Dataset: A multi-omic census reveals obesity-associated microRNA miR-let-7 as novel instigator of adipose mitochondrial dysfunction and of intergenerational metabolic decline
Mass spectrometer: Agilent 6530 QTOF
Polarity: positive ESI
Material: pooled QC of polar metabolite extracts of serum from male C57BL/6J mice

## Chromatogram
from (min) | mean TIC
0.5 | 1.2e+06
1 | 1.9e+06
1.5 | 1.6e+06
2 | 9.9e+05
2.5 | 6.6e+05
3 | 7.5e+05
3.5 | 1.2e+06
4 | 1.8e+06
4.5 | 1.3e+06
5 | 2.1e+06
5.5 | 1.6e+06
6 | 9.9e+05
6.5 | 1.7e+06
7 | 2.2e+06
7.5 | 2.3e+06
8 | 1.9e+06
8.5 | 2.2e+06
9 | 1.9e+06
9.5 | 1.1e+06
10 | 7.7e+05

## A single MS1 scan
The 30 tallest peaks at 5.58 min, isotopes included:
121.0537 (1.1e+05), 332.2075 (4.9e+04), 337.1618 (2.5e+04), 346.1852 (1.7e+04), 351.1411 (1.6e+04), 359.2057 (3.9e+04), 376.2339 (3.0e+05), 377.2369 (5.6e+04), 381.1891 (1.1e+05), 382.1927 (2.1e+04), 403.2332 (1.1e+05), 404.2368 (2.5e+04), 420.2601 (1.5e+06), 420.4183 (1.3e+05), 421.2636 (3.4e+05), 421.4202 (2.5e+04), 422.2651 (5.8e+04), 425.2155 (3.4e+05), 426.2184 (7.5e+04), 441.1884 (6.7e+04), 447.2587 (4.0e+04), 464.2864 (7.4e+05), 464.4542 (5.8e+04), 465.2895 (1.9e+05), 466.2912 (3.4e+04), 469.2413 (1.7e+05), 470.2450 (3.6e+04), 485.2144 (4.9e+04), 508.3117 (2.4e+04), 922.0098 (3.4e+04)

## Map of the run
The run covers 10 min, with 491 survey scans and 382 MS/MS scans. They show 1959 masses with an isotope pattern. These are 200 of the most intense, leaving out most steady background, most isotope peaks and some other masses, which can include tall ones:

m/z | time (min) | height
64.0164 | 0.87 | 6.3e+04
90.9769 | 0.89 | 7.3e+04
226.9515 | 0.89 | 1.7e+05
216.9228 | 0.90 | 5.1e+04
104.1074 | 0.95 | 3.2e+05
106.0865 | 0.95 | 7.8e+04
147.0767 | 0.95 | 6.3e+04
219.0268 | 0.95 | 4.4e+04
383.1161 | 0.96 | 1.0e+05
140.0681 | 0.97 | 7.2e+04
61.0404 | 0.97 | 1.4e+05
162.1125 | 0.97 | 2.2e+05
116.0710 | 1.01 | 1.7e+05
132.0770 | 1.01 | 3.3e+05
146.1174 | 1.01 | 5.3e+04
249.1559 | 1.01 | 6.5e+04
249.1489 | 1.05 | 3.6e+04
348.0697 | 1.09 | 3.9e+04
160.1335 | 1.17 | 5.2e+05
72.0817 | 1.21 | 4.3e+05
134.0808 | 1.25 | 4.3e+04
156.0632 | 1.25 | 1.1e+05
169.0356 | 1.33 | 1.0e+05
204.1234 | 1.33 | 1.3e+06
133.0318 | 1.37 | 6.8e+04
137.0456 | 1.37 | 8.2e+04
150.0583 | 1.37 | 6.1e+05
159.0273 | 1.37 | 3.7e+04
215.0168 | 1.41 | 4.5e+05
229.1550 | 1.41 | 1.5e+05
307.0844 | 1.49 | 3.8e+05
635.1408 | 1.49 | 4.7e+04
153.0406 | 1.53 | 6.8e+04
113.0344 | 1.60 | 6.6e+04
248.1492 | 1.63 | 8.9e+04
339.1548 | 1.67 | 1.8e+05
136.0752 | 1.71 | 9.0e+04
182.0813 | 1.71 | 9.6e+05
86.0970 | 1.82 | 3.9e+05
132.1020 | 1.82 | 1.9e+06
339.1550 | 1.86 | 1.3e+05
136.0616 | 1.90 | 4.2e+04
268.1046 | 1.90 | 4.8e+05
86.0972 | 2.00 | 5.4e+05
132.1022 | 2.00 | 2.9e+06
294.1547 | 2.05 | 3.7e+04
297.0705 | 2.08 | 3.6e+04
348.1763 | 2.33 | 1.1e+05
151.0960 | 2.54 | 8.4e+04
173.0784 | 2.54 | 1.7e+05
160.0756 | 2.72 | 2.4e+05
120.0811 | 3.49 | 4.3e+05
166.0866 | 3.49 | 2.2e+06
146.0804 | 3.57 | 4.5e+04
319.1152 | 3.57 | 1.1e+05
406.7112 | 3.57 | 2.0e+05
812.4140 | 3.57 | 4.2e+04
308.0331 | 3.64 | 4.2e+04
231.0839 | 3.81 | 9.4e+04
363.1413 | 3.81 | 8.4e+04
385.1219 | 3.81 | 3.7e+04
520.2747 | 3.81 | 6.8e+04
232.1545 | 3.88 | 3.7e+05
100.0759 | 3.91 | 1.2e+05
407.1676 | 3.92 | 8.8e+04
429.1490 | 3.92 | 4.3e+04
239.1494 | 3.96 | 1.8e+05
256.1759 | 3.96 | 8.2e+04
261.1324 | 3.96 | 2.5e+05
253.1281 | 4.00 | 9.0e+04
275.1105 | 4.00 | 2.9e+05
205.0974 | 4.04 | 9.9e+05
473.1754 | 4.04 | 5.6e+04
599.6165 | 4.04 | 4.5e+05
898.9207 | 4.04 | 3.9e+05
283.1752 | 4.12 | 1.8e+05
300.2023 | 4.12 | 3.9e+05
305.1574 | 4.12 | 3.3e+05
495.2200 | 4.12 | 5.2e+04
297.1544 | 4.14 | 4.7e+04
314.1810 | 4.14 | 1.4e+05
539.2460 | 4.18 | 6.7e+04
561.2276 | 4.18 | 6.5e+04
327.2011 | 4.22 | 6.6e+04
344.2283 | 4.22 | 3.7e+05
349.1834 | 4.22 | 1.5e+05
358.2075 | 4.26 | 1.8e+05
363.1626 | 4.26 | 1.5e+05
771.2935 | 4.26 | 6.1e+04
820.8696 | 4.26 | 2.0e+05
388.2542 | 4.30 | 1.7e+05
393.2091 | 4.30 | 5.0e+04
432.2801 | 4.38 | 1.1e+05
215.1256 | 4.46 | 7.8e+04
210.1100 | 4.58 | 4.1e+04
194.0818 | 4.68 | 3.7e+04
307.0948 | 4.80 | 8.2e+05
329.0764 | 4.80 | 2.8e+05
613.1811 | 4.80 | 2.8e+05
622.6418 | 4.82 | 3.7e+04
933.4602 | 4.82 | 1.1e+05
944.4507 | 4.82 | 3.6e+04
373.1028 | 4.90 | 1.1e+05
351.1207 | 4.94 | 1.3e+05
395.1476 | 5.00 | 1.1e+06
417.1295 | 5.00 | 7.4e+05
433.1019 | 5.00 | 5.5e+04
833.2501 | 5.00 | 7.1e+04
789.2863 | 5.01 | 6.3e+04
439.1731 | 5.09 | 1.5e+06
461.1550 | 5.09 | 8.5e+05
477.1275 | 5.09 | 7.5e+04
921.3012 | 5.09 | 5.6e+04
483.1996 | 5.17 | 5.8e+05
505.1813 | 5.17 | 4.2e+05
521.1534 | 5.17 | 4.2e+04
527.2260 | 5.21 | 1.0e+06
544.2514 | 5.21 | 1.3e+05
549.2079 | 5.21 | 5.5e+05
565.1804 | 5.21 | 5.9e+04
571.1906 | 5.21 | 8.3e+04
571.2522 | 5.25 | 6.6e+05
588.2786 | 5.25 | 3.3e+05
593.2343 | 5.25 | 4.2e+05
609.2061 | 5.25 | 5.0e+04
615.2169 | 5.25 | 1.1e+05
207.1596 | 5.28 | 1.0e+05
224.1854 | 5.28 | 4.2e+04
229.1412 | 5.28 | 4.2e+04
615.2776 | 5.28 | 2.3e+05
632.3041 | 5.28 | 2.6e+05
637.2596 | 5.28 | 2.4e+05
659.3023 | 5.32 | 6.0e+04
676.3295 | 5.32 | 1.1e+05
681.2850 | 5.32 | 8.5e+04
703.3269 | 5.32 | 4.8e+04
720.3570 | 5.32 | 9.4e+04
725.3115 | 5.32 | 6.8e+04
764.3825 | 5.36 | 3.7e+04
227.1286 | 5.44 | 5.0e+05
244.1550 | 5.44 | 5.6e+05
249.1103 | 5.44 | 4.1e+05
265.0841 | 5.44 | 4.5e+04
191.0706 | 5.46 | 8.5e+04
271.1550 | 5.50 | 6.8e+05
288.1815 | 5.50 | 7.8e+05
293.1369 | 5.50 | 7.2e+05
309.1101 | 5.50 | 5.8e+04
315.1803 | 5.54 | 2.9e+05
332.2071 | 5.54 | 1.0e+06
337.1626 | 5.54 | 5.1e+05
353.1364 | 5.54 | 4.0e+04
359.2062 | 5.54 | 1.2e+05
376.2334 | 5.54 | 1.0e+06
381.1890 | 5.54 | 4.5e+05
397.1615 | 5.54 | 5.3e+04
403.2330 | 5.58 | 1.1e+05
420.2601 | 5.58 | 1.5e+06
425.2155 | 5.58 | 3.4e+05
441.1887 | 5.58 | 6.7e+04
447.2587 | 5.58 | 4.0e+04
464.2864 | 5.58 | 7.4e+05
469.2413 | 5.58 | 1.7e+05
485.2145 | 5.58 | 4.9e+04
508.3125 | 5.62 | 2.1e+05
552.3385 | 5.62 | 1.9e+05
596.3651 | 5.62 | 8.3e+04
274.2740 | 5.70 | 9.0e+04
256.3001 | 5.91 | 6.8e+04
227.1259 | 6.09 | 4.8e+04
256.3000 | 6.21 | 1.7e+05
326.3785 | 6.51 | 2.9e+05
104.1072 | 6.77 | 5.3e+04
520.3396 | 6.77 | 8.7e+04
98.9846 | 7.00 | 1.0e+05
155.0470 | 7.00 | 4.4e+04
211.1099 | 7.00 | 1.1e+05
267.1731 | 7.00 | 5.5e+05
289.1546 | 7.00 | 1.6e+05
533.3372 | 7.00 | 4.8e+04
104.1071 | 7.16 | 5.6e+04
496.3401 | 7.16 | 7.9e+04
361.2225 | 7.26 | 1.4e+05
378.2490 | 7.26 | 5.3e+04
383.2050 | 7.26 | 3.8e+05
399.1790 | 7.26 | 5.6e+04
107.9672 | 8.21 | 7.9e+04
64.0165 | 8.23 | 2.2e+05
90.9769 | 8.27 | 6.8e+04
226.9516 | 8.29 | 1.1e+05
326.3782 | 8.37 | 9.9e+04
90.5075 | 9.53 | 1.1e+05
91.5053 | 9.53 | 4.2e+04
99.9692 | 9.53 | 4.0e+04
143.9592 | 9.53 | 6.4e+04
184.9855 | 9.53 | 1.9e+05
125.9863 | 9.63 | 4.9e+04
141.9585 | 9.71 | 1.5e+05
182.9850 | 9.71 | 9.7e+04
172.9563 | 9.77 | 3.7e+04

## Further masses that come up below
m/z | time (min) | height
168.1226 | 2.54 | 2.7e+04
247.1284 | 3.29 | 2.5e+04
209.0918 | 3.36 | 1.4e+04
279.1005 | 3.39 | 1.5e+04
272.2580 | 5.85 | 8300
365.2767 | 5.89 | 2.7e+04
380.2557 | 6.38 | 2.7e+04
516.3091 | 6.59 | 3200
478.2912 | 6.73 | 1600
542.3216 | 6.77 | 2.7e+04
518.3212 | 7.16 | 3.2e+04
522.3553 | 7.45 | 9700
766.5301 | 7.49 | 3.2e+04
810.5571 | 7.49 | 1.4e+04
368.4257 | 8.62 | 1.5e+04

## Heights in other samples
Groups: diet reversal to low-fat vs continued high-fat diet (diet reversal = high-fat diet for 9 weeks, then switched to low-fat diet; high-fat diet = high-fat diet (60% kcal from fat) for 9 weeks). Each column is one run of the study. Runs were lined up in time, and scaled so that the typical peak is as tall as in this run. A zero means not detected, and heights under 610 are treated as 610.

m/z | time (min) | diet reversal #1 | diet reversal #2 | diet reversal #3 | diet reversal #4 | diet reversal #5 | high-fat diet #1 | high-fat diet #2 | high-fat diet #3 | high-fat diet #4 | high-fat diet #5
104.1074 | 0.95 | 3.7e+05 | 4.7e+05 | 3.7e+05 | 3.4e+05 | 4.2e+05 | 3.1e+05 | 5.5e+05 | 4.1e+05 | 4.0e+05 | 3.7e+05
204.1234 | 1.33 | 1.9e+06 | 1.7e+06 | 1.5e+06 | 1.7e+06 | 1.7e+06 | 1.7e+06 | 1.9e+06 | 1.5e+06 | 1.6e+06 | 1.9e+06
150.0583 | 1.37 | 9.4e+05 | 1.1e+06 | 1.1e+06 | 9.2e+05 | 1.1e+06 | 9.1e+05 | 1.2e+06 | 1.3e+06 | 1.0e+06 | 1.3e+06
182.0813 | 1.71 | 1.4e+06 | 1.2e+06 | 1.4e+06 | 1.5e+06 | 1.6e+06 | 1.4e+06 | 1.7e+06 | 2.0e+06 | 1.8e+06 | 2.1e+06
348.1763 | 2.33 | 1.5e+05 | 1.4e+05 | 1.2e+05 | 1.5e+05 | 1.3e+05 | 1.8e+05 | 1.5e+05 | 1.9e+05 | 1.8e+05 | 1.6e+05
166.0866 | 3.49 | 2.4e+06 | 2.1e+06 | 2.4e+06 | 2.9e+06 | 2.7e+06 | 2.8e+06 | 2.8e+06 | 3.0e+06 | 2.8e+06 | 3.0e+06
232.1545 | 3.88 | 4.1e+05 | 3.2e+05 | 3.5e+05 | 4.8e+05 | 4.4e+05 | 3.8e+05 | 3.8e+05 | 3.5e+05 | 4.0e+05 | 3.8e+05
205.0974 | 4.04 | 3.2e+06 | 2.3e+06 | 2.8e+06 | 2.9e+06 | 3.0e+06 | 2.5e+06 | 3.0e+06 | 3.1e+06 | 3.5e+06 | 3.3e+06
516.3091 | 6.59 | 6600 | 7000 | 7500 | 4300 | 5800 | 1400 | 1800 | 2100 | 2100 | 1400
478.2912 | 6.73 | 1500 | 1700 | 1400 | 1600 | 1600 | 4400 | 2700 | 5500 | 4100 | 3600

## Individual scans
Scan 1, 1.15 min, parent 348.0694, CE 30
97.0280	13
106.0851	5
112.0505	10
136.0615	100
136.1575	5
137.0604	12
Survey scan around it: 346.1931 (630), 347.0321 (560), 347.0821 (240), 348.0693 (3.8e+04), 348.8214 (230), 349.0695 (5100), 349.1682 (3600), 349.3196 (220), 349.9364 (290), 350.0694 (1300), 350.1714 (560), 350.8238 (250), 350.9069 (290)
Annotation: [M+H]+ of C10H14N5O7P, probably adenosine 5'-monophosphate, Nc1ncnc2c1ncn2C1OC(COP(=O)(O)O)C(O)C1O. Likely class: Purine nucleotides.
Structure candidates for C10H14N5O7P [M+H]+, most likely first:
adenosine 5'-monophosphate, Nc1ncnc2c1ncn2C1OC(COP(=O)(O)O)C(O)C1O, p=0.75
2'-Adenylic acid, Nc1ncnc2c1ncn2C1OC(CO)C(O)C1OP(=O)(O)O, p=0.04
3'-AMP, Nc1ncnc2c1ncn2C1OC(CO)C(OP(=O)(O)O)C1O, p=0.03
none of these, p=0.18
Peaks:
112.0505 C4H6N3O+
97.0280 C5H5O2+

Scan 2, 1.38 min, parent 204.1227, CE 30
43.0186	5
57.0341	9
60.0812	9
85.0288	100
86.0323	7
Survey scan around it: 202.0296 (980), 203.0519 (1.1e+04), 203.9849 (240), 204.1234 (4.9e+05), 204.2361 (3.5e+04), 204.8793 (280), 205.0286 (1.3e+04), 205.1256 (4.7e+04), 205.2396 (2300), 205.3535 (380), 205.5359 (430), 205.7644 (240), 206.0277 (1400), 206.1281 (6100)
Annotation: Level 2: Acetylcarnitine | C9H18NO4 | [M]+ | CC(=O)OC(CC(=O)O)C[N+](C)(C)C Shorthand CAR 2:0.
Peaks:
85.0288 C4H5O2+ acylcarnitine marker
60.0812 C3H10N+ protonated trimethylamine
57.0341 C3H5O+
43.0186 C2H3O+

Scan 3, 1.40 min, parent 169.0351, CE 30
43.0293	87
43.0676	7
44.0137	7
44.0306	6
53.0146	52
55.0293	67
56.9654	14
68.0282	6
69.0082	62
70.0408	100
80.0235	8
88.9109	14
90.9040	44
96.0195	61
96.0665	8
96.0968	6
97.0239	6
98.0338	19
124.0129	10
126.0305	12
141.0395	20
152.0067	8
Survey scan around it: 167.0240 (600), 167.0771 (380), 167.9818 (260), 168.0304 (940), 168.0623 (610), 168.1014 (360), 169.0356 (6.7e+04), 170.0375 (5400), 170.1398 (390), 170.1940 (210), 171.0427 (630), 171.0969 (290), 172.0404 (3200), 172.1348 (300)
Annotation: [M+H]+ of C5H4N4O3; a weak lead is Uric acid, O=c1[nH]c(=O)c2[nH]c(O)nc2[nH]1 or something close to it.
Structure candidates for C5H4N4O3 [M+H]+, most likely first:
Uric acid, O=c1[nH]c(=O)c2[nH]c(O)nc2[nH]1, p=0.41
2,4-dihydro-1H-pyrazolo[4,3-d]pyrimidine-3,5,7-trione, O=c1[nH]c(=O)c2[nH][nH]c(=O)c2[nH]1, p=0.07
7-oxido-3,7-dihydropurin-7-ium-2,6-dione, O=c1[nH]c2c(c(=O)[nH]1)[NH+]([O-])C=N2, p=0.04
none of these, p=0.48
Peaks:
126.0305 C4H4N3O2+ (loss of HNCO)
96.0195 C3H2N3O+ (loss of C2H3NO2)
80.0235 C3H2N3+ (loss of C2H3NO3)
69.0082 C2HN2O+
55.0293 C2H3N2+
44.0137 CH2NO+

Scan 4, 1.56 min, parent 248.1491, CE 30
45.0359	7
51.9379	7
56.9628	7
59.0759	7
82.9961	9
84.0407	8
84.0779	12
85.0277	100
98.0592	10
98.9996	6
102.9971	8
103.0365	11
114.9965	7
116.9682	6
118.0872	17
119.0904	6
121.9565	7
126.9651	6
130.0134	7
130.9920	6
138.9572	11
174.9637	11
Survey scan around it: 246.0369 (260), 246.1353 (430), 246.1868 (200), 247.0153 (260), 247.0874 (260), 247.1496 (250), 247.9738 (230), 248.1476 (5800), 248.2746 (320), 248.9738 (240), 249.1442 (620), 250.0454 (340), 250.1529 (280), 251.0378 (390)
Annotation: Tentatively the lipid CAR 4:0;O (C11H21NO5, [M+H]+).
Peaks:
130.0134 C4H4NO4+
118.0872 C5H12NO2+
98.0592 C5H8NO+
85.0277 C4H5O2+

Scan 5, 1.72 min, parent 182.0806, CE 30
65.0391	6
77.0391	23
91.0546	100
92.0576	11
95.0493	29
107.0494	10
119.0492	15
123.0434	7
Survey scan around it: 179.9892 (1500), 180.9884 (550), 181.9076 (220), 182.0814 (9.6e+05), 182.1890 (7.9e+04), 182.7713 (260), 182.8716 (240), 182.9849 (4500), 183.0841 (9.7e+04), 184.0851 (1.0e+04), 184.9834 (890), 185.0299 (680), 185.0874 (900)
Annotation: Tyrosine, C9H11NO3, [M+H]+, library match (level 2). SMILES NC(Cc1ccc(O)cc1)C(=O)O.
Peaks:
123.0434 C7H7O2+ (loss of C2H5NO)
119.0492 C8H7O+ (loss of CH5NO2)
107.0494 C7H7O+ hydroxybenzyl
95.0493 C6H7O+ (loss of C3H5NO2)
91.0546 C7H7+ benzyl/tropylium
77.0391 C6H5+ phenyl
65.0391 C5H5+

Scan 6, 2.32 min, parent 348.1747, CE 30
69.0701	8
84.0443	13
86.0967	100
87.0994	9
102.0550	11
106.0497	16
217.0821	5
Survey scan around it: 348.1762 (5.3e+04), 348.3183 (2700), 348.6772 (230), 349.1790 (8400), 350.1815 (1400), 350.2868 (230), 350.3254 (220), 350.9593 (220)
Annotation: [M+H]+ of C14H25N3O7; a weak lead is Ile-Glu-Ser, CCC(C)C(N)C(=O)NC(CCC(=O)O)C(=O)NC(CO)C(=O)O or something close to it.
Peaks:
217.0821 C8H13N2O5+
106.0497 C3H8NO3+
102.0550 C4H8NO2+
86.0967 C5H12N+
84.0443 C4H6NO+
69.0701 C5H9+

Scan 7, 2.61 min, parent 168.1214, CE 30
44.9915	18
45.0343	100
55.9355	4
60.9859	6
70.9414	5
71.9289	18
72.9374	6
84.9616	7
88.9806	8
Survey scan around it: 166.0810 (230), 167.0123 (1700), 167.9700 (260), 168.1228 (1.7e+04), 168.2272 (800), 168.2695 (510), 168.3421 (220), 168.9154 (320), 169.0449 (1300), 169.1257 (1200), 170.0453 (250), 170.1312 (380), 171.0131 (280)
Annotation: [M+NH4]+ of C6H14O4; best candidate, uncertain: Triethylene glycol, OCCOCCOCCO. Another ion of the same compound would help confirm this.
Peaks:
45.0343 C2H5O+

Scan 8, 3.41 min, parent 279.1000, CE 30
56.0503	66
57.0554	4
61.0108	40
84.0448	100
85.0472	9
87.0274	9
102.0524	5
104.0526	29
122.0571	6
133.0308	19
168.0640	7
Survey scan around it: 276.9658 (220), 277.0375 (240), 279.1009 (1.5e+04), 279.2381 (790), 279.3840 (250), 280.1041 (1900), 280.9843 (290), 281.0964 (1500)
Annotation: Formula C10H18N2O5S, ion [M+H]+. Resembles gamma-Glutamylmethionine (CSCCC(N=C(O)CCC(N)C(=O)O)C(=O)O) but not peak for peak; possibly an isomer.
Peaks:
104.0526 C4H10NS+
87.0274 C4H7S+
84.0448 C4H6NO+
61.0108 C2H5S+
56.0503 C3H6N+

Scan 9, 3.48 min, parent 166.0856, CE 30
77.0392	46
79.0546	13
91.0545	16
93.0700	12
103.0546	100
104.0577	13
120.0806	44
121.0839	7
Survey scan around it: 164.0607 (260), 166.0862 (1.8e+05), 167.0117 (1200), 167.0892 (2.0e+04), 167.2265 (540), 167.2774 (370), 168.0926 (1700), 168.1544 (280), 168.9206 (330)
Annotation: Neutral formula C9H11NO2 ([M+H]+); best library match Phenylalanine, SMILES NC(Cc1ccccc1)C(=O)O.
Peaks:
120.0806 C8H10N+ phenylalanine immonium
103.0546 C8H7+ (loss of CH5NO2)
93.0700 C7H9+ (loss of C2H3NO2)
91.0545 C7H7+ benzyl/tropylium
79.0546 C6H7+ (loss of C3H5NO2)
77.0392 C6H5+ phenyl

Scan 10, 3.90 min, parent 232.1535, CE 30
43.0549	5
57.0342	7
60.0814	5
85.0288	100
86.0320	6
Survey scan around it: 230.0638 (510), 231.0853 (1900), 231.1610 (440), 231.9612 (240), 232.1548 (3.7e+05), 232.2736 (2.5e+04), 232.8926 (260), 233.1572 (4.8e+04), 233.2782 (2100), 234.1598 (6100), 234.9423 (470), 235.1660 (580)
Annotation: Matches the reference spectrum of CAR 4:0: C11H21NO4, ion [M+H]+. The spectrum gives chain length, not branching or attachment site.
Peaks:
85.0288 C4H5O2+
60.0814 C3H10N+
57.0342 C3H5O+
43.0549 C3H7+

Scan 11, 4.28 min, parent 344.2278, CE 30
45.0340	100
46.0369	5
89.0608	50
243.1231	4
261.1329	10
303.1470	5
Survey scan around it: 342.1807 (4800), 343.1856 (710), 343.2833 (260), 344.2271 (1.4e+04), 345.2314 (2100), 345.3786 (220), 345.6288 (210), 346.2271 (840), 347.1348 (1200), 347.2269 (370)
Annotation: [M+NH4]+ of C14H30O8, probably heptaethylene glycol, OCCOCCOCCOCCOCCOCCOCCO. This scan alone may not settle the call.
Structure candidates for C14H30O8 [M+NH4]+, most likely first:
heptaethylene glycol, OCCOCCOCCOCCOCCOCCOCCO, p=0.81
none of these, p=0.19
Peaks:
89.0608 C4H9O2+
45.0340 C2H5O+

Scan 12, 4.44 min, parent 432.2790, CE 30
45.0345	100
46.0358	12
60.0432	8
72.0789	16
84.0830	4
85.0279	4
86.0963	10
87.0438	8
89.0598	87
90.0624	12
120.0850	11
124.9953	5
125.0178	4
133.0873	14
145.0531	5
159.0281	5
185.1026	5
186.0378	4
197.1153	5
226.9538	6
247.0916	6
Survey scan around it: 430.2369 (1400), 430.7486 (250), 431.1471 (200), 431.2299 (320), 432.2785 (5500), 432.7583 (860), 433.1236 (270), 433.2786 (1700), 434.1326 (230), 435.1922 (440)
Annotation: [M+NH4]+ of C18H38O10; best candidate, uncertain: Nonaethylene glycol, OCCOCCOCCOCCOCCOCCOCCOCCOCCO. This spectrum alone may not be enough to confirm it.
Structure candidates for C18H38O10 [M+NH4]+, most likely first:
Nonaethylene glycol, OCCOCCOCCOCCOCCOCCOCCOCCOCCO, p=0.52
none of these, p=0.48
Peaks:
159.0281 C6H7O5+
89.0598 C4H9O2+
87.0438 C4H7O2+
85.0279 C4H5O2+
45.0345 C2H5O+

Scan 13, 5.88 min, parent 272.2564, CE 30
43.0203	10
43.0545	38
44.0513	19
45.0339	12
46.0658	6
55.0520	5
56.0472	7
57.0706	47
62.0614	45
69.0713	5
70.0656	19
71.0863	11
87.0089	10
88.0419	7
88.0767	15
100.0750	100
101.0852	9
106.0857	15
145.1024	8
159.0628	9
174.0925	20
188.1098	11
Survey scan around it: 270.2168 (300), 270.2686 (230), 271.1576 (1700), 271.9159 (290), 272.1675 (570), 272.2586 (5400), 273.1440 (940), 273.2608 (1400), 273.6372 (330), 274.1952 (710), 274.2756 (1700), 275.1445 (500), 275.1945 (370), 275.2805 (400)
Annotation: Level 3: NAE 14:0 | C16H33NO2 | [M+H]+. The spectrum gives chain length, not branching or attachment site.
Peaks:
106.0857 C4H12NO2+
100.0750 C5H10NO+
88.0767 C4H10NO+
71.0863 C5H11+
70.0656 C4H8N+
57.0706 C4H9+
46.0658 C2H8N+
45.0339 C2H5O+
43.0545 C3H7+

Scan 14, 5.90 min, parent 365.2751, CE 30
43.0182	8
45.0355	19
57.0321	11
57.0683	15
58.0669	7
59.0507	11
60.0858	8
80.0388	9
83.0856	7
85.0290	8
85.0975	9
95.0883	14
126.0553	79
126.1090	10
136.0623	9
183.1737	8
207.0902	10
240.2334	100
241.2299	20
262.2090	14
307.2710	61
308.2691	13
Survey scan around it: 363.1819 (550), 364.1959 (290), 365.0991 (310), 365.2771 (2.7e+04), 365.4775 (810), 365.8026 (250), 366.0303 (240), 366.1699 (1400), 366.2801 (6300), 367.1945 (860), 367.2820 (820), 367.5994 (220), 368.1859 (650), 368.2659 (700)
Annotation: Likely Lauramidopropyl betaine, CCCCCCCCCCCC(=O)NCCC[N+](C)(C)CC(=O)[O-] or a close isomer (C19H38N2O3, [M+Na]+). This scan alone may not settle the call.
Peaks:
307.2710 C17H36N2NaO+ (loss of C2H2O2)
240.2334 C15H30NO+
183.1737 C12H23O+
126.0553 C6H8NO2+
85.0290 C4H5O2+
83.0856 C6H11+
43.0182 C2H3O+

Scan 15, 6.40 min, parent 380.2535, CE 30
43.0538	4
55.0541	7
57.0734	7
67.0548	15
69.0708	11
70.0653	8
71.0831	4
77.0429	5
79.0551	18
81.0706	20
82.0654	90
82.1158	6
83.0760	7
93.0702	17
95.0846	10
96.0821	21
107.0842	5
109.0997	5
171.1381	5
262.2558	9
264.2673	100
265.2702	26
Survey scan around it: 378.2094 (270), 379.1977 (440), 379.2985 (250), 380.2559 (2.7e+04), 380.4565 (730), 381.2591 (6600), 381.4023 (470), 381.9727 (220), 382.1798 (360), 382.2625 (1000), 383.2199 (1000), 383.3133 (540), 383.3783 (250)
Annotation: Probably SPBP 18:1;O2, C18H38NO5P, as [M+H]+.
Peaks:
171.1381 C10H19O2+
93.0702 C7H9+
82.0654 C5H8N+
81.0706 C6H9+
79.0551 C6H7+
70.0653 C4H8N+
69.0708 C5H9+
67.0548 C5H7+
55.0541 C4H7+
43.0538 C3H7+

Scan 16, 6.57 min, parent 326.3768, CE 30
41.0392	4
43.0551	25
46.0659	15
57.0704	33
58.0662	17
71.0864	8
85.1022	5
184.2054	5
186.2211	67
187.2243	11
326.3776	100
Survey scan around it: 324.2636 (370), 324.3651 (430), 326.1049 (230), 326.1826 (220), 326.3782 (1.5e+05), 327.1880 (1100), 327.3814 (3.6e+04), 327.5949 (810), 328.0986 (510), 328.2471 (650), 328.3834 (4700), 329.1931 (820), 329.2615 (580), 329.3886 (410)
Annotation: Likely Didecyl-dimethylammonium, CCCCCCCCCC[N+](C)(C)CCCCCCCCCC or a close isomer (C22H48N, [M]+).
Structure candidates for C22H48N [M]+, most likely first:
Didecyl-dimethylammonium, CCCCCCCCCC[N+](C)(C)CCCCCCCCCC, p=0.47
none of these, p=0.53
Peaks:
326.3776 C22H48N+ precursor
186.2211 C12H28N+
184.2054 C12H26N+
85.1022 C6H13+
71.0864 C5H11+
58.0662 C3H8N+
57.0704 C4H9+
46.0659 C2H8N+
43.0551 C3H7+
41.0392 C3H5+

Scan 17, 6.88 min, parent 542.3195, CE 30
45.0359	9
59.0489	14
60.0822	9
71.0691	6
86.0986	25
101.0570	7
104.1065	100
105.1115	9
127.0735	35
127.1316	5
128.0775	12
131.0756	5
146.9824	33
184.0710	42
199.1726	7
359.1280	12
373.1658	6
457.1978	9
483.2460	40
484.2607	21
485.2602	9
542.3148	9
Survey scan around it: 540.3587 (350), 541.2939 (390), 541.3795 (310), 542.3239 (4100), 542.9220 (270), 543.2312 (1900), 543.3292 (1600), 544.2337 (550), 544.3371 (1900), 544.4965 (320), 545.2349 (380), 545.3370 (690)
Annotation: Tentatively the lipid LPC 18:2 (C26H50NO7P, [M+Na]+).
Peaks:
146.9824 C2H5NaO4P+
127.0735 C5H12NaO2+
104.1065 C5H14NO+
59.0489 C3H7O+

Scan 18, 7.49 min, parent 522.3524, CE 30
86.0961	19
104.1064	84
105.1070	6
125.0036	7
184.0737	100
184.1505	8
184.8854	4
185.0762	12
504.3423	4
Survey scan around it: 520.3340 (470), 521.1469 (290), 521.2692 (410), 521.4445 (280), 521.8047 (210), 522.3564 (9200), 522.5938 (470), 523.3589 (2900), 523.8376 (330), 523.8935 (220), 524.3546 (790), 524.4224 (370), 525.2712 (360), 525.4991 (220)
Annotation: Fragments are those of a lysophosphatidylcholine. Mass fits LPC 18:1, C26H52NO7P, as [M+H]+.
Peaks:
184.0737 C5H15NO4P+
104.1064 C5H14NO+
86.0961 C5H12N+

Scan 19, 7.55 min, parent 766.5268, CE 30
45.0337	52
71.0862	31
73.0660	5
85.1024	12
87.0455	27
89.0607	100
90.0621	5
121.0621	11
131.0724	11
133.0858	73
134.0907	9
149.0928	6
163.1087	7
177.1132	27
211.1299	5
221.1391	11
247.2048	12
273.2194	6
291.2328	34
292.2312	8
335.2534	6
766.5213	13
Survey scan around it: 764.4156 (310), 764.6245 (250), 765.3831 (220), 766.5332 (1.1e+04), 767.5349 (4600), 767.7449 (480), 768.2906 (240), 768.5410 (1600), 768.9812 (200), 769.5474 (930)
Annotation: [M+NH4]+ of C39H72O13; a weak lead is CCCCCCCCCc1ccc(OCCOCCOCCOCCOCCOCCOCCOCCOCCOCCOCCOCCO)cc1 or something close to it.
Structure candidates for C39H72O13 [M+NH4]+, most likely first:
CCCCCCCCCc1ccc(OCCOCCOCCOCCOCCOCCOCCOCCOCCOCCOCCOCCO)cc1, p=0.34
CCCCCCC(C)(C)c1ccc(OCCOCCOCCOCCOCCOCCOCCOCCOCCOCCOCCOCCO)cc1, p=0.10
CCC(C)CCC(CC)c1ccc(OCCOCCOCCOCCOCCOCCOCCOCCOCCOCCOCCOCCO)cc1, p=0.06
CCCCC(CCCC)c1ccc(OCCOCCOCCOCCOCCOCCOCCOCCOCCOCCOCCOCCO)cc1, p=0.03
none of these, p=0.47
Peaks:
291.2328 C19H31O2+
247.2048 C17H27O+
221.1391 C10H21O5+
177.1132 C8H17O4+
133.0858 C6H13O3+
89.0607 C4H9O2+
71.0862 C5H11+
45.0337 C2H5O+

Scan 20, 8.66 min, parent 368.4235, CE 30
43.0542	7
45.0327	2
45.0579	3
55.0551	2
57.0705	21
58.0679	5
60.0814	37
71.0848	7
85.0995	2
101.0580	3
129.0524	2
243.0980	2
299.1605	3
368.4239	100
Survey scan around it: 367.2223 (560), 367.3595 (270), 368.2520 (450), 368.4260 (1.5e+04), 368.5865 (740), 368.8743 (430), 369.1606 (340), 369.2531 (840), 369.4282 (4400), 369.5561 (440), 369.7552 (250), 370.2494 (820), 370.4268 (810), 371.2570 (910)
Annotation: Likely docosyl(trimethyl)azanium, CCCCCCCCCCCCCCCCCCCCCC[N+](C)(C)C or a close isomer (C25H54N, [M]+).
Peaks:
368.4239 C25H54N+ precursor
71.0848 C5H11+
60.0814 C3H10N+
57.0705 C4H9+
55.0551 C4H7+
43.0542 C3H7+

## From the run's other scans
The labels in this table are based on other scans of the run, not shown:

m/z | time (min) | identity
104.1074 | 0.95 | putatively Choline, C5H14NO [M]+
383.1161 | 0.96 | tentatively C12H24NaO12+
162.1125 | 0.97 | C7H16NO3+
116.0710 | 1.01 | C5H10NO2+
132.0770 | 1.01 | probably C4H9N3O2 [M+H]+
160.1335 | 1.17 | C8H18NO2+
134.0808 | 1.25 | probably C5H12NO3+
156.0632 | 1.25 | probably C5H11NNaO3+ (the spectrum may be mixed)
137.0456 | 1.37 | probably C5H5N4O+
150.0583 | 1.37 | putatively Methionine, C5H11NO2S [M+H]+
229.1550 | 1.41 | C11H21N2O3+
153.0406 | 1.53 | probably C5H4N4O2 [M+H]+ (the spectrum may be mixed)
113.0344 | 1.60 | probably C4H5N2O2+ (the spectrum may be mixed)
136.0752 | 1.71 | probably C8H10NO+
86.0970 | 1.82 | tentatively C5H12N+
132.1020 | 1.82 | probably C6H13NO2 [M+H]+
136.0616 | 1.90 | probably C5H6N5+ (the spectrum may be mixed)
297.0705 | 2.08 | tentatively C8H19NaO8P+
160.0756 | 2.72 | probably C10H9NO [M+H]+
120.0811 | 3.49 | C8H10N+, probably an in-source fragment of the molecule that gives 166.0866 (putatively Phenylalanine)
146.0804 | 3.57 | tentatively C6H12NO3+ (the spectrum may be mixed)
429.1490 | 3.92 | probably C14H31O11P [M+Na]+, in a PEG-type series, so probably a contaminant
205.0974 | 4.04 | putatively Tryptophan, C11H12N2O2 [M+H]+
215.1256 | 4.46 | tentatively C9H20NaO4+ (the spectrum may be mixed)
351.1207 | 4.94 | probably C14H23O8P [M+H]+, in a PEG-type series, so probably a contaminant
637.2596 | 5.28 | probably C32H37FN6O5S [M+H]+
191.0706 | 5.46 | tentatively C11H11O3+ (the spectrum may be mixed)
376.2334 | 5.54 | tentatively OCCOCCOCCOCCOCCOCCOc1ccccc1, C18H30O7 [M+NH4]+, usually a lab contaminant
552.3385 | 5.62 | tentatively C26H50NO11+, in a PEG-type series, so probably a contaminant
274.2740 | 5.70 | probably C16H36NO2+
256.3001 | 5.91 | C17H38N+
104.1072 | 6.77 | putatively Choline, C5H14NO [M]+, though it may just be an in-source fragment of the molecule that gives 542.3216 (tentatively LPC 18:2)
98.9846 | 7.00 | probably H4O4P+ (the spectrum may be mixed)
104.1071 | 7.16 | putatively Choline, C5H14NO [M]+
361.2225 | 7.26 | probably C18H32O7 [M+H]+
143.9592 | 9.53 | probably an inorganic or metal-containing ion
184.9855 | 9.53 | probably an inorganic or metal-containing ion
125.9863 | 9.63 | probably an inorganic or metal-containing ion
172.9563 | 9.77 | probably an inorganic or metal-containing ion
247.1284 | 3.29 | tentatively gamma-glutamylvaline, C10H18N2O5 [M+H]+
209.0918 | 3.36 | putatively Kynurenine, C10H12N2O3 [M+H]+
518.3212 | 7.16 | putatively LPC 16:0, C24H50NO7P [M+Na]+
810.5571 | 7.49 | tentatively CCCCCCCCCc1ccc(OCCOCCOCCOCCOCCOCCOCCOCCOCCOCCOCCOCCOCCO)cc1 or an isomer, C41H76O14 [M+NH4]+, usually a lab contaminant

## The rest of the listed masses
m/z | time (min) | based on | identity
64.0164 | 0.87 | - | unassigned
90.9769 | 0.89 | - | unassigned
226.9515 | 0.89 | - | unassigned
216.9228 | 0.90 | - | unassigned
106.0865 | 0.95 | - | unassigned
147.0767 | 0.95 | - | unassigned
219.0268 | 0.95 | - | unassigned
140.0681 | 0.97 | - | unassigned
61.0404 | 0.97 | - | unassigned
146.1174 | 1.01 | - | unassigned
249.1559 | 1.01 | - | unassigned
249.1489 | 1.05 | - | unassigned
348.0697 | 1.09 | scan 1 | likely adenosine 5'-monophosphate, C10H14N5O7P [M+H]+
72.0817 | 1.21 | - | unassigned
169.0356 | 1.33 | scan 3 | tentatively Uric acid or an isomer, C5H4N4O3 [M+H]+
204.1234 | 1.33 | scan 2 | putatively Acetylcarnitine, C9H18NO4 [M]+
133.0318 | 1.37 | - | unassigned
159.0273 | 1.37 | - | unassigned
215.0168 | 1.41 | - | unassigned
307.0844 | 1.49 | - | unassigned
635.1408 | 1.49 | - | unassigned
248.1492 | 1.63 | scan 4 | tentatively CAR 4:0;O, C11H21NO5 [M+H]+
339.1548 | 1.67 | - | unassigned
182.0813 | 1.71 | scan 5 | putatively Tyrosine, C9H11NO3 [M+H]+
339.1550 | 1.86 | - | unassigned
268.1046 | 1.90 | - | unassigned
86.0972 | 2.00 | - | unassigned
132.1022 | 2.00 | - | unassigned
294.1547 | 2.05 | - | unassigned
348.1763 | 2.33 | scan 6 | tentatively Ile-Glu-Ser or an isomer, C14H25N3O7 [M+H]+
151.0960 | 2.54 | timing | probably [M+H]+ of the molecule that gives 168.1226 (tentatively Triethylene glycol), usually a lab contaminant
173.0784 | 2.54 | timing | probably [M+Na]+ of the molecule that gives 168.1226 (tentatively Triethylene glycol), usually a lab contaminant
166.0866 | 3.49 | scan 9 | putatively Phenylalanine, C9H11NO2 [M+H]+
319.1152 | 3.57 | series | likely an ethoxylated polymer, one of a series with steps of C2H4O
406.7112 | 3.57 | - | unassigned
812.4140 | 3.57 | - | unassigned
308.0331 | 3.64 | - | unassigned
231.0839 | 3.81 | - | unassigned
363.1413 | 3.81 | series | likely an ethoxylated polymer, one of a series with steps of C2H4O
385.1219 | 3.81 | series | likely an ethoxylated polymer, one of a series with steps of C2H4O
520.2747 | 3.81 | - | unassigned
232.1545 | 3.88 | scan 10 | putatively CAR 4:0, C11H21NO4 [M+H]+
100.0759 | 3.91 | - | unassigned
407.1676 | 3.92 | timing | probably [M+H]+ of the molecule that gives 429.1490 (C14H31O11P), in a PEG-type series, so probably a contaminant
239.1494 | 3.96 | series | likely an ethoxylated polymer, one of a series with steps of C2H4O
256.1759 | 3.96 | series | likely an ethoxylated polymer, one of a series with steps of C2H4O
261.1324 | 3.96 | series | likely an ethoxylated polymer, one of a series with steps of C2H4O
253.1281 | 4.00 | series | likely an ethoxylated polymer, one of a series with steps of C2H4O
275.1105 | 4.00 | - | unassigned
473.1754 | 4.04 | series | likely an ethoxylated polymer, one of a series with steps of C2H4O
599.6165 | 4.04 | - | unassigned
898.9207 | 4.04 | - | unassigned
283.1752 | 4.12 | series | likely an ethoxylated polymer, one of a series with steps of C2H4O
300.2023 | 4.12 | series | likely an ethoxylated polymer, one of a series with steps of C2H4O
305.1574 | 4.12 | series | likely an ethoxylated polymer, one of a series with steps of C2H4O
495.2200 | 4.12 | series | likely an ethoxylated polymer, one of a series with steps of C2H4O
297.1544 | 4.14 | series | likely an ethoxylated polymer, one of a series with steps of C2H4O
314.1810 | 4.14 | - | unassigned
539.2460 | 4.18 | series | likely an ethoxylated polymer, one of a series with steps of C2H4O
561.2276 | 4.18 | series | likely an ethoxylated polymer, one of a series with steps of C2H4O
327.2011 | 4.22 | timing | probably [M+H]+ of the molecule that gives 344.2283 (likely heptaethylene glycol), usually a lab contaminant
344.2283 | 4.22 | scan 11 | likely heptaethylene glycol, C14H30O8 [M+NH4]+, usually a lab contaminant
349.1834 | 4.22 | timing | probably [M+Na]+ of the molecule that gives 344.2283 (likely heptaethylene glycol), usually a lab contaminant
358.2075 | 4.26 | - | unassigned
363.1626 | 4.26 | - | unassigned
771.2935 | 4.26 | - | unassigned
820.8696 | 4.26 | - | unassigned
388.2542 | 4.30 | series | likely an ethoxylated polymer, one of a series with steps of C2H4O
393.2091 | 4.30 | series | likely an ethoxylated polymer, one of a series with steps of C2H4O
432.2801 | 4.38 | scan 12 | tentatively Nonaethylene glycol, C18H38O10 [M+NH4]+, usually a lab contaminant
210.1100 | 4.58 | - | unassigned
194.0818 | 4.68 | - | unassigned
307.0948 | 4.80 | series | likely an ethoxylated polymer, one of a series with steps of C2H4O
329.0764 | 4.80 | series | likely an ethoxylated polymer, one of a series with steps of C2H4O
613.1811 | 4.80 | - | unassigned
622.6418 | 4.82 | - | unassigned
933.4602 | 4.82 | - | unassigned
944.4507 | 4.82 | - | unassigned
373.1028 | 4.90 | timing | probably [M+Na]+ of the molecule that gives 351.1207 (C14H23O8P), in a PEG-type series, so probably a contaminant
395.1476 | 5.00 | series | likely an ethoxylated polymer, one of a series with steps of C2H4O
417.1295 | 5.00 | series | likely an ethoxylated polymer, one of a series with steps of C2H4O
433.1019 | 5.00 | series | likely an ethoxylated polymer, one of a series with steps of C2H4O
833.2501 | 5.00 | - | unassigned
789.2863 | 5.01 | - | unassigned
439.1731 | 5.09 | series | likely an ethoxylated polymer, one of a series with steps of C2H4O
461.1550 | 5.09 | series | likely an ethoxylated polymer, one of a series with steps of C2H4O
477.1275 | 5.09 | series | likely an ethoxylated polymer, one of a series with steps of C2H4O
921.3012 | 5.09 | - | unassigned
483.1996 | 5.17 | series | likely an ethoxylated polymer, one of a series with steps of C2H4O
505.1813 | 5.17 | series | likely an ethoxylated polymer, one of a series with steps of C2H4O
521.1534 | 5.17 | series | likely an ethoxylated polymer, one of a series with steps of C2H4O
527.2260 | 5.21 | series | likely an ethoxylated polymer, one of a series with steps of C2H4O
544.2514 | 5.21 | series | likely an ethoxylated polymer, one of a series with steps of C2H4O
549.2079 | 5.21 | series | likely an ethoxylated polymer, one of a series with steps of C2H4O
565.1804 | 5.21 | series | likely an ethoxylated polymer, one of a series with steps of C2H4O
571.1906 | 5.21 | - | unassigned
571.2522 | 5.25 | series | likely an ethoxylated polymer, one of a series with steps of C2H4O
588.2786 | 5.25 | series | likely an ethoxylated polymer, one of a series with steps of C2H4O
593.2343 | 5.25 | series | likely an ethoxylated polymer, one of a series with steps of C2H4O
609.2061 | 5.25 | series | likely an ethoxylated polymer, one of a series with steps of C2H4O
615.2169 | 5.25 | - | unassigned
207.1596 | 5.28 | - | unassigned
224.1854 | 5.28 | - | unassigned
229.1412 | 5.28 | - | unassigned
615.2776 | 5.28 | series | likely an ethoxylated polymer, one of a series with steps of C2H4O
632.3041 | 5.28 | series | likely an ethoxylated polymer, one of a series with steps of C2H4O
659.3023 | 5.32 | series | likely an ethoxylated polymer, one of a series with steps of C2H4O
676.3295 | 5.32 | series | likely an ethoxylated polymer, one of a series with steps of C2H4O
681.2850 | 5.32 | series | likely an ethoxylated polymer, one of a series with steps of C2H4O
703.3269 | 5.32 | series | likely an ethoxylated polymer, one of a series with steps of C2H4O
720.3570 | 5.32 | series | likely an ethoxylated polymer, one of a series with steps of C2H4O
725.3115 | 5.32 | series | likely an ethoxylated polymer, one of a series with steps of C2H4O
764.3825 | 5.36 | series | likely an ethoxylated polymer, one of a series with steps of C2H4O
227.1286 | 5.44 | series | likely an ethoxylated polymer, one of a series with steps of C2H4O
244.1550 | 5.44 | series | likely an ethoxylated polymer, one of a series with steps of C2H4O
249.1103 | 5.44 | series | likely an ethoxylated polymer, one of a series with steps of C2H4O
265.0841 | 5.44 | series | likely an ethoxylated polymer, one of a series with steps of C2H4O
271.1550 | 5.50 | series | likely an ethoxylated polymer, one of a series with steps of C2H4O
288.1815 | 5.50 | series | likely an ethoxylated polymer, one of a series with steps of C2H4O
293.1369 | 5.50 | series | likely an ethoxylated polymer, one of a series with steps of C2H4O
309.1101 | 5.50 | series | likely an ethoxylated polymer, one of a series with steps of C2H4O
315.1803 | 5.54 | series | likely an ethoxylated polymer, one of a series with steps of C2H4O
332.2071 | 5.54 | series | likely an ethoxylated polymer, one of a series with steps of C2H4O
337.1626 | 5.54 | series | likely an ethoxylated polymer, one of a series with steps of C2H4O
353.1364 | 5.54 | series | likely an ethoxylated polymer, one of a series with steps of C2H4O
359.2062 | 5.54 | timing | probably [M+H]+ of the molecule that gives 376.2334 (tentatively OCCOCCOCCOCCOCCOCCOc1ccccc1), usually a lab contaminant
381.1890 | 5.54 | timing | probably [M+Na]+ of the molecule that gives 376.2334 (tentatively OCCOCCOCCOCCOCCOCCOc1ccccc1), usually a lab contaminant
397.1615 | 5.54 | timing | probably [M+K]+ of the molecule that gives 376.2334 (tentatively OCCOCCOCCOCCOCCOCCOc1ccccc1), usually a lab contaminant
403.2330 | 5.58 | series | likely an ethoxylated polymer, one of a series with steps of C2H4O
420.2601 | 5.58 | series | likely an ethoxylated polymer, one of a series with steps of C2H4O
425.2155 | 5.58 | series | likely an ethoxylated polymer, one of a series with steps of C2H4O
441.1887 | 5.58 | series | likely an ethoxylated polymer, one of a series with steps of C2H4O
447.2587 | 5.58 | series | likely an ethoxylated polymer, one of a series with steps of C2H4O
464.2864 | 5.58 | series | likely an ethoxylated polymer, one of a series with steps of C2H4O
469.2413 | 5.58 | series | likely an ethoxylated polymer, one of a series with steps of C2H4O
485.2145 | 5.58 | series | likely an ethoxylated polymer, one of a series with steps of C2H4O
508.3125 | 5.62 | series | likely an ethoxylated polymer, one of a series with steps of C2H4O
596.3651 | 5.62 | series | likely an ethoxylated polymer, one of a series with steps of C2H4O
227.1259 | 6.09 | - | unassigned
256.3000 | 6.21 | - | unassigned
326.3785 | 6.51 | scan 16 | likely Didecyl-dimethylammonium or an isomer, C22H48N [M]+, usually a lab contaminant
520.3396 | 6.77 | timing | probably [M+H]+ of the molecule that gives 542.3216 (tentatively LPC 18:2)
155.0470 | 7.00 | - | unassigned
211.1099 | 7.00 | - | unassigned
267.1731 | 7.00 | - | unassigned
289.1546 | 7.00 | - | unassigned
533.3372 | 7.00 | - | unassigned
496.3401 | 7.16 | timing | probably [M+H]+ of the molecule that gives 518.3212 (putatively LPC 16:0)
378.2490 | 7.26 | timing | probably [M+NH4]+ of the molecule that gives 361.2225 (C18H32O7)
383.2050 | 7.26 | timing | probably [M+Na]+ of the molecule that gives 361.2225 (C18H32O7)
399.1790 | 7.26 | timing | probably [M+K]+ of the molecule that gives 361.2225 (C18H32O7)
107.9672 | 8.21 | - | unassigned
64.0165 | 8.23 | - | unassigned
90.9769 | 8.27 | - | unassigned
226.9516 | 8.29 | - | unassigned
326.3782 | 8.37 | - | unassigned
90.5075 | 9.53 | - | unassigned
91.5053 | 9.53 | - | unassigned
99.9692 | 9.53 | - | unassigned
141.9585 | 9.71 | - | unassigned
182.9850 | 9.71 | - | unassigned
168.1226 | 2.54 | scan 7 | tentatively Triethylene glycol, C6H14O4 [M+NH4]+, usually a lab contaminant
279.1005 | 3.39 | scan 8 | tentatively gamma-Glutamylmethionine or an isomer, C10H18N2O5S [M+H]+
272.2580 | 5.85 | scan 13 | NAE 14:0, C16H33NO2 [M+H]+
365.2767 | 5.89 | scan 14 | likely Lauramidopropyl betaine or an isomer, C19H38N2O3 [M+Na]+, usually a lab contaminant
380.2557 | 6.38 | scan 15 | likely SPBP 18:1;O2, C18H38NO5P [M+H]+
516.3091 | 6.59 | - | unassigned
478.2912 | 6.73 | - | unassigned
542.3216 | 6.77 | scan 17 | tentatively LPC 18:2, C26H50NO7P [M+Na]+
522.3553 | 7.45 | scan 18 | LPC 18:1, C26H52NO7P [M+H]+
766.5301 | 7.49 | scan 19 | tentatively CCCCCCCCCc1ccc(OCCOCCOCCOCCOCCOCCOCCOCCOCCOCCOCCOCCO)cc1 or an isomer, C39H72O13 [M+NH4]+, usually a lab contaminant
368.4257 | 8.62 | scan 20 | likely docosyl(trimethyl)azanium or an isomer, C25H54N [M]+, usually a lab contaminant

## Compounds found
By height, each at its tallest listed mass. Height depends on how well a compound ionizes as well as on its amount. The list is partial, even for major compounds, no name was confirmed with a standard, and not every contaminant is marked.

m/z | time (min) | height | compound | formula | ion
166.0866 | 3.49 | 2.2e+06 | putatively Phenylalanine | C9H11NO2 | [M+H]+
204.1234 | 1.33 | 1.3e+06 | putatively Acetylcarnitine | C9H18NO4 | [M]+
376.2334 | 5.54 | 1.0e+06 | tentatively OCCOCCOCCOCCOCCOCCOc1ccccc1, usually a lab contaminant | C18H30O7 | [M+NH4]+
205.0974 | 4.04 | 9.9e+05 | putatively Tryptophan | C11H12N2O2 | [M+H]+
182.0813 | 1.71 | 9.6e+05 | putatively Tyrosine | C9H11NO3 | [M+H]+
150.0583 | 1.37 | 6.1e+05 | putatively Methionine | C5H11NO2S | [M+H]+
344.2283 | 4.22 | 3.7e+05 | likely heptaethylene glycol, usually a lab contaminant | C14H30O8 | [M+NH4]+
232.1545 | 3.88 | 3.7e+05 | putatively CAR 4:0 | C11H21NO4 | [M+H]+
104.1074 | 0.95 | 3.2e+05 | putatively Choline | C5H14NO | [M]+
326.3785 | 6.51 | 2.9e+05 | likely Didecyl-dimethylammonium or an isomer, usually a lab contaminant | C22H48N | [M]+
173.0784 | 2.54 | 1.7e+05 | tentatively Triethylene glycol, usually a lab contaminant | C6H14O4 | probably [M+Na]+
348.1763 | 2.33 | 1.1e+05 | tentatively Ile-Glu-Ser or an isomer | C14H25N3O7 | [M+H]+
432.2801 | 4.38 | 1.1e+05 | tentatively Nonaethylene glycol, usually a lab contaminant | C18H38O10 | [M+NH4]+
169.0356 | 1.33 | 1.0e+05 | tentatively Uric acid or an isomer | C5H4N4O3 | [M+H]+
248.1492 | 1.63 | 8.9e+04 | tentatively CAR 4:0;O | C11H21NO5 | [M+H]+
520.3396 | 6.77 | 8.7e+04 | tentatively LPC 18:2 | C26H50NO7P | probably [M+H]+
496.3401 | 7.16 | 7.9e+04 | putatively LPC 16:0 | C24H50NO7P | probably [M+H]+
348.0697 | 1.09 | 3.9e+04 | likely adenosine 5'-monophosphate | C10H14N5O7P | [M+H]+
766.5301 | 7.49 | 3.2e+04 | tentatively CCCCCCCCCc1ccc(OCCOCCOCCOCCOCCOCCOCCOCCOCCOCCOCCOCCO)cc1 or an isomer, usually a lab contaminant | C39H72O13 | [M+NH4]+
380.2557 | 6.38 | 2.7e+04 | likely SPBP 18:1;O2 | C18H38NO5P | [M+H]+
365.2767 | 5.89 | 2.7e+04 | likely Lauramidopropyl betaine or an isomer, usually a lab contaminant | C19H38N2O3 | [M+Na]+
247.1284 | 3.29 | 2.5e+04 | tentatively gamma-glutamylvaline | C10H18N2O5 | [M+H]+
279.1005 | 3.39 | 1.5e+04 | tentatively gamma-Glutamylmethionine or an isomer | C10H18N2O5S | [M+H]+
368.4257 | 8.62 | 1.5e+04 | likely docosyl(trimethyl)azanium or an isomer, usually a lab contaminant | C25H54N | [M]+
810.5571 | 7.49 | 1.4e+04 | tentatively CCCCCCCCCc1ccc(OCCOCCOCCOCCOCCOCCOCCOCCOCCOCCOCCOCCOCCO)cc1 or an isomer, usually a lab contaminant | C41H76O14 | [M+NH4]+
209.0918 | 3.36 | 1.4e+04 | putatively Kynurenine | C10H12N2O3 | [M+H]+
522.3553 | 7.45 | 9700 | LPC 18:1 | C26H52NO7P | [M+H]+
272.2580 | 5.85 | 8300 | NAE 14:0 | C16H33NO2 | [M+H]+

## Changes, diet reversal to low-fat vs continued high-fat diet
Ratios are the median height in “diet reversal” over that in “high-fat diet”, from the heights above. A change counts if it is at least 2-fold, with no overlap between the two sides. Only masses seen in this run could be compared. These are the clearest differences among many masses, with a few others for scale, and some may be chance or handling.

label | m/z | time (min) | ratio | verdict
unassigned | 516.3091 | 6.59 | 3.7 | more in diet reversal
putatively CAR 4:0, C11H21NO4 [M+H]+ | 232.1545 | 3.88 | 1.1 | not clearly different
putatively Acetylcarnitine, C9H18NO4 [M]+ | 204.1234 | 1.33 | 1 | not clearly different
putatively Tryptophan, C11H12N2O2 [M+H]+ | 205.0974 | 4.04 | 0.94 | not clearly different
putatively Choline, C5H14NO [M]+ | 104.1074 | 0.95 | 0.93 | not clearly different
putatively Methionine, C5H11NO2S [M+H]+ | 150.0583 | 1.37 | 0.92 | not clearly different
putatively Phenylalanine, C9H11NO2 [M+H]+ | 166.0866 | 3.49 | 0.86 | not clearly different
putatively Tyrosine, C9H11NO3 [M+H]+ | 182.0813 | 1.71 | 0.78 | not clearly different
tentatively Ile-Glu-Ser or an isomer, C14H25N3O7 [M+H]+ | 348.1763 | 2.33 | 0.78 | not clearly different
unassigned | 478.2912 | 6.73 | 0.39 | less in diet reversal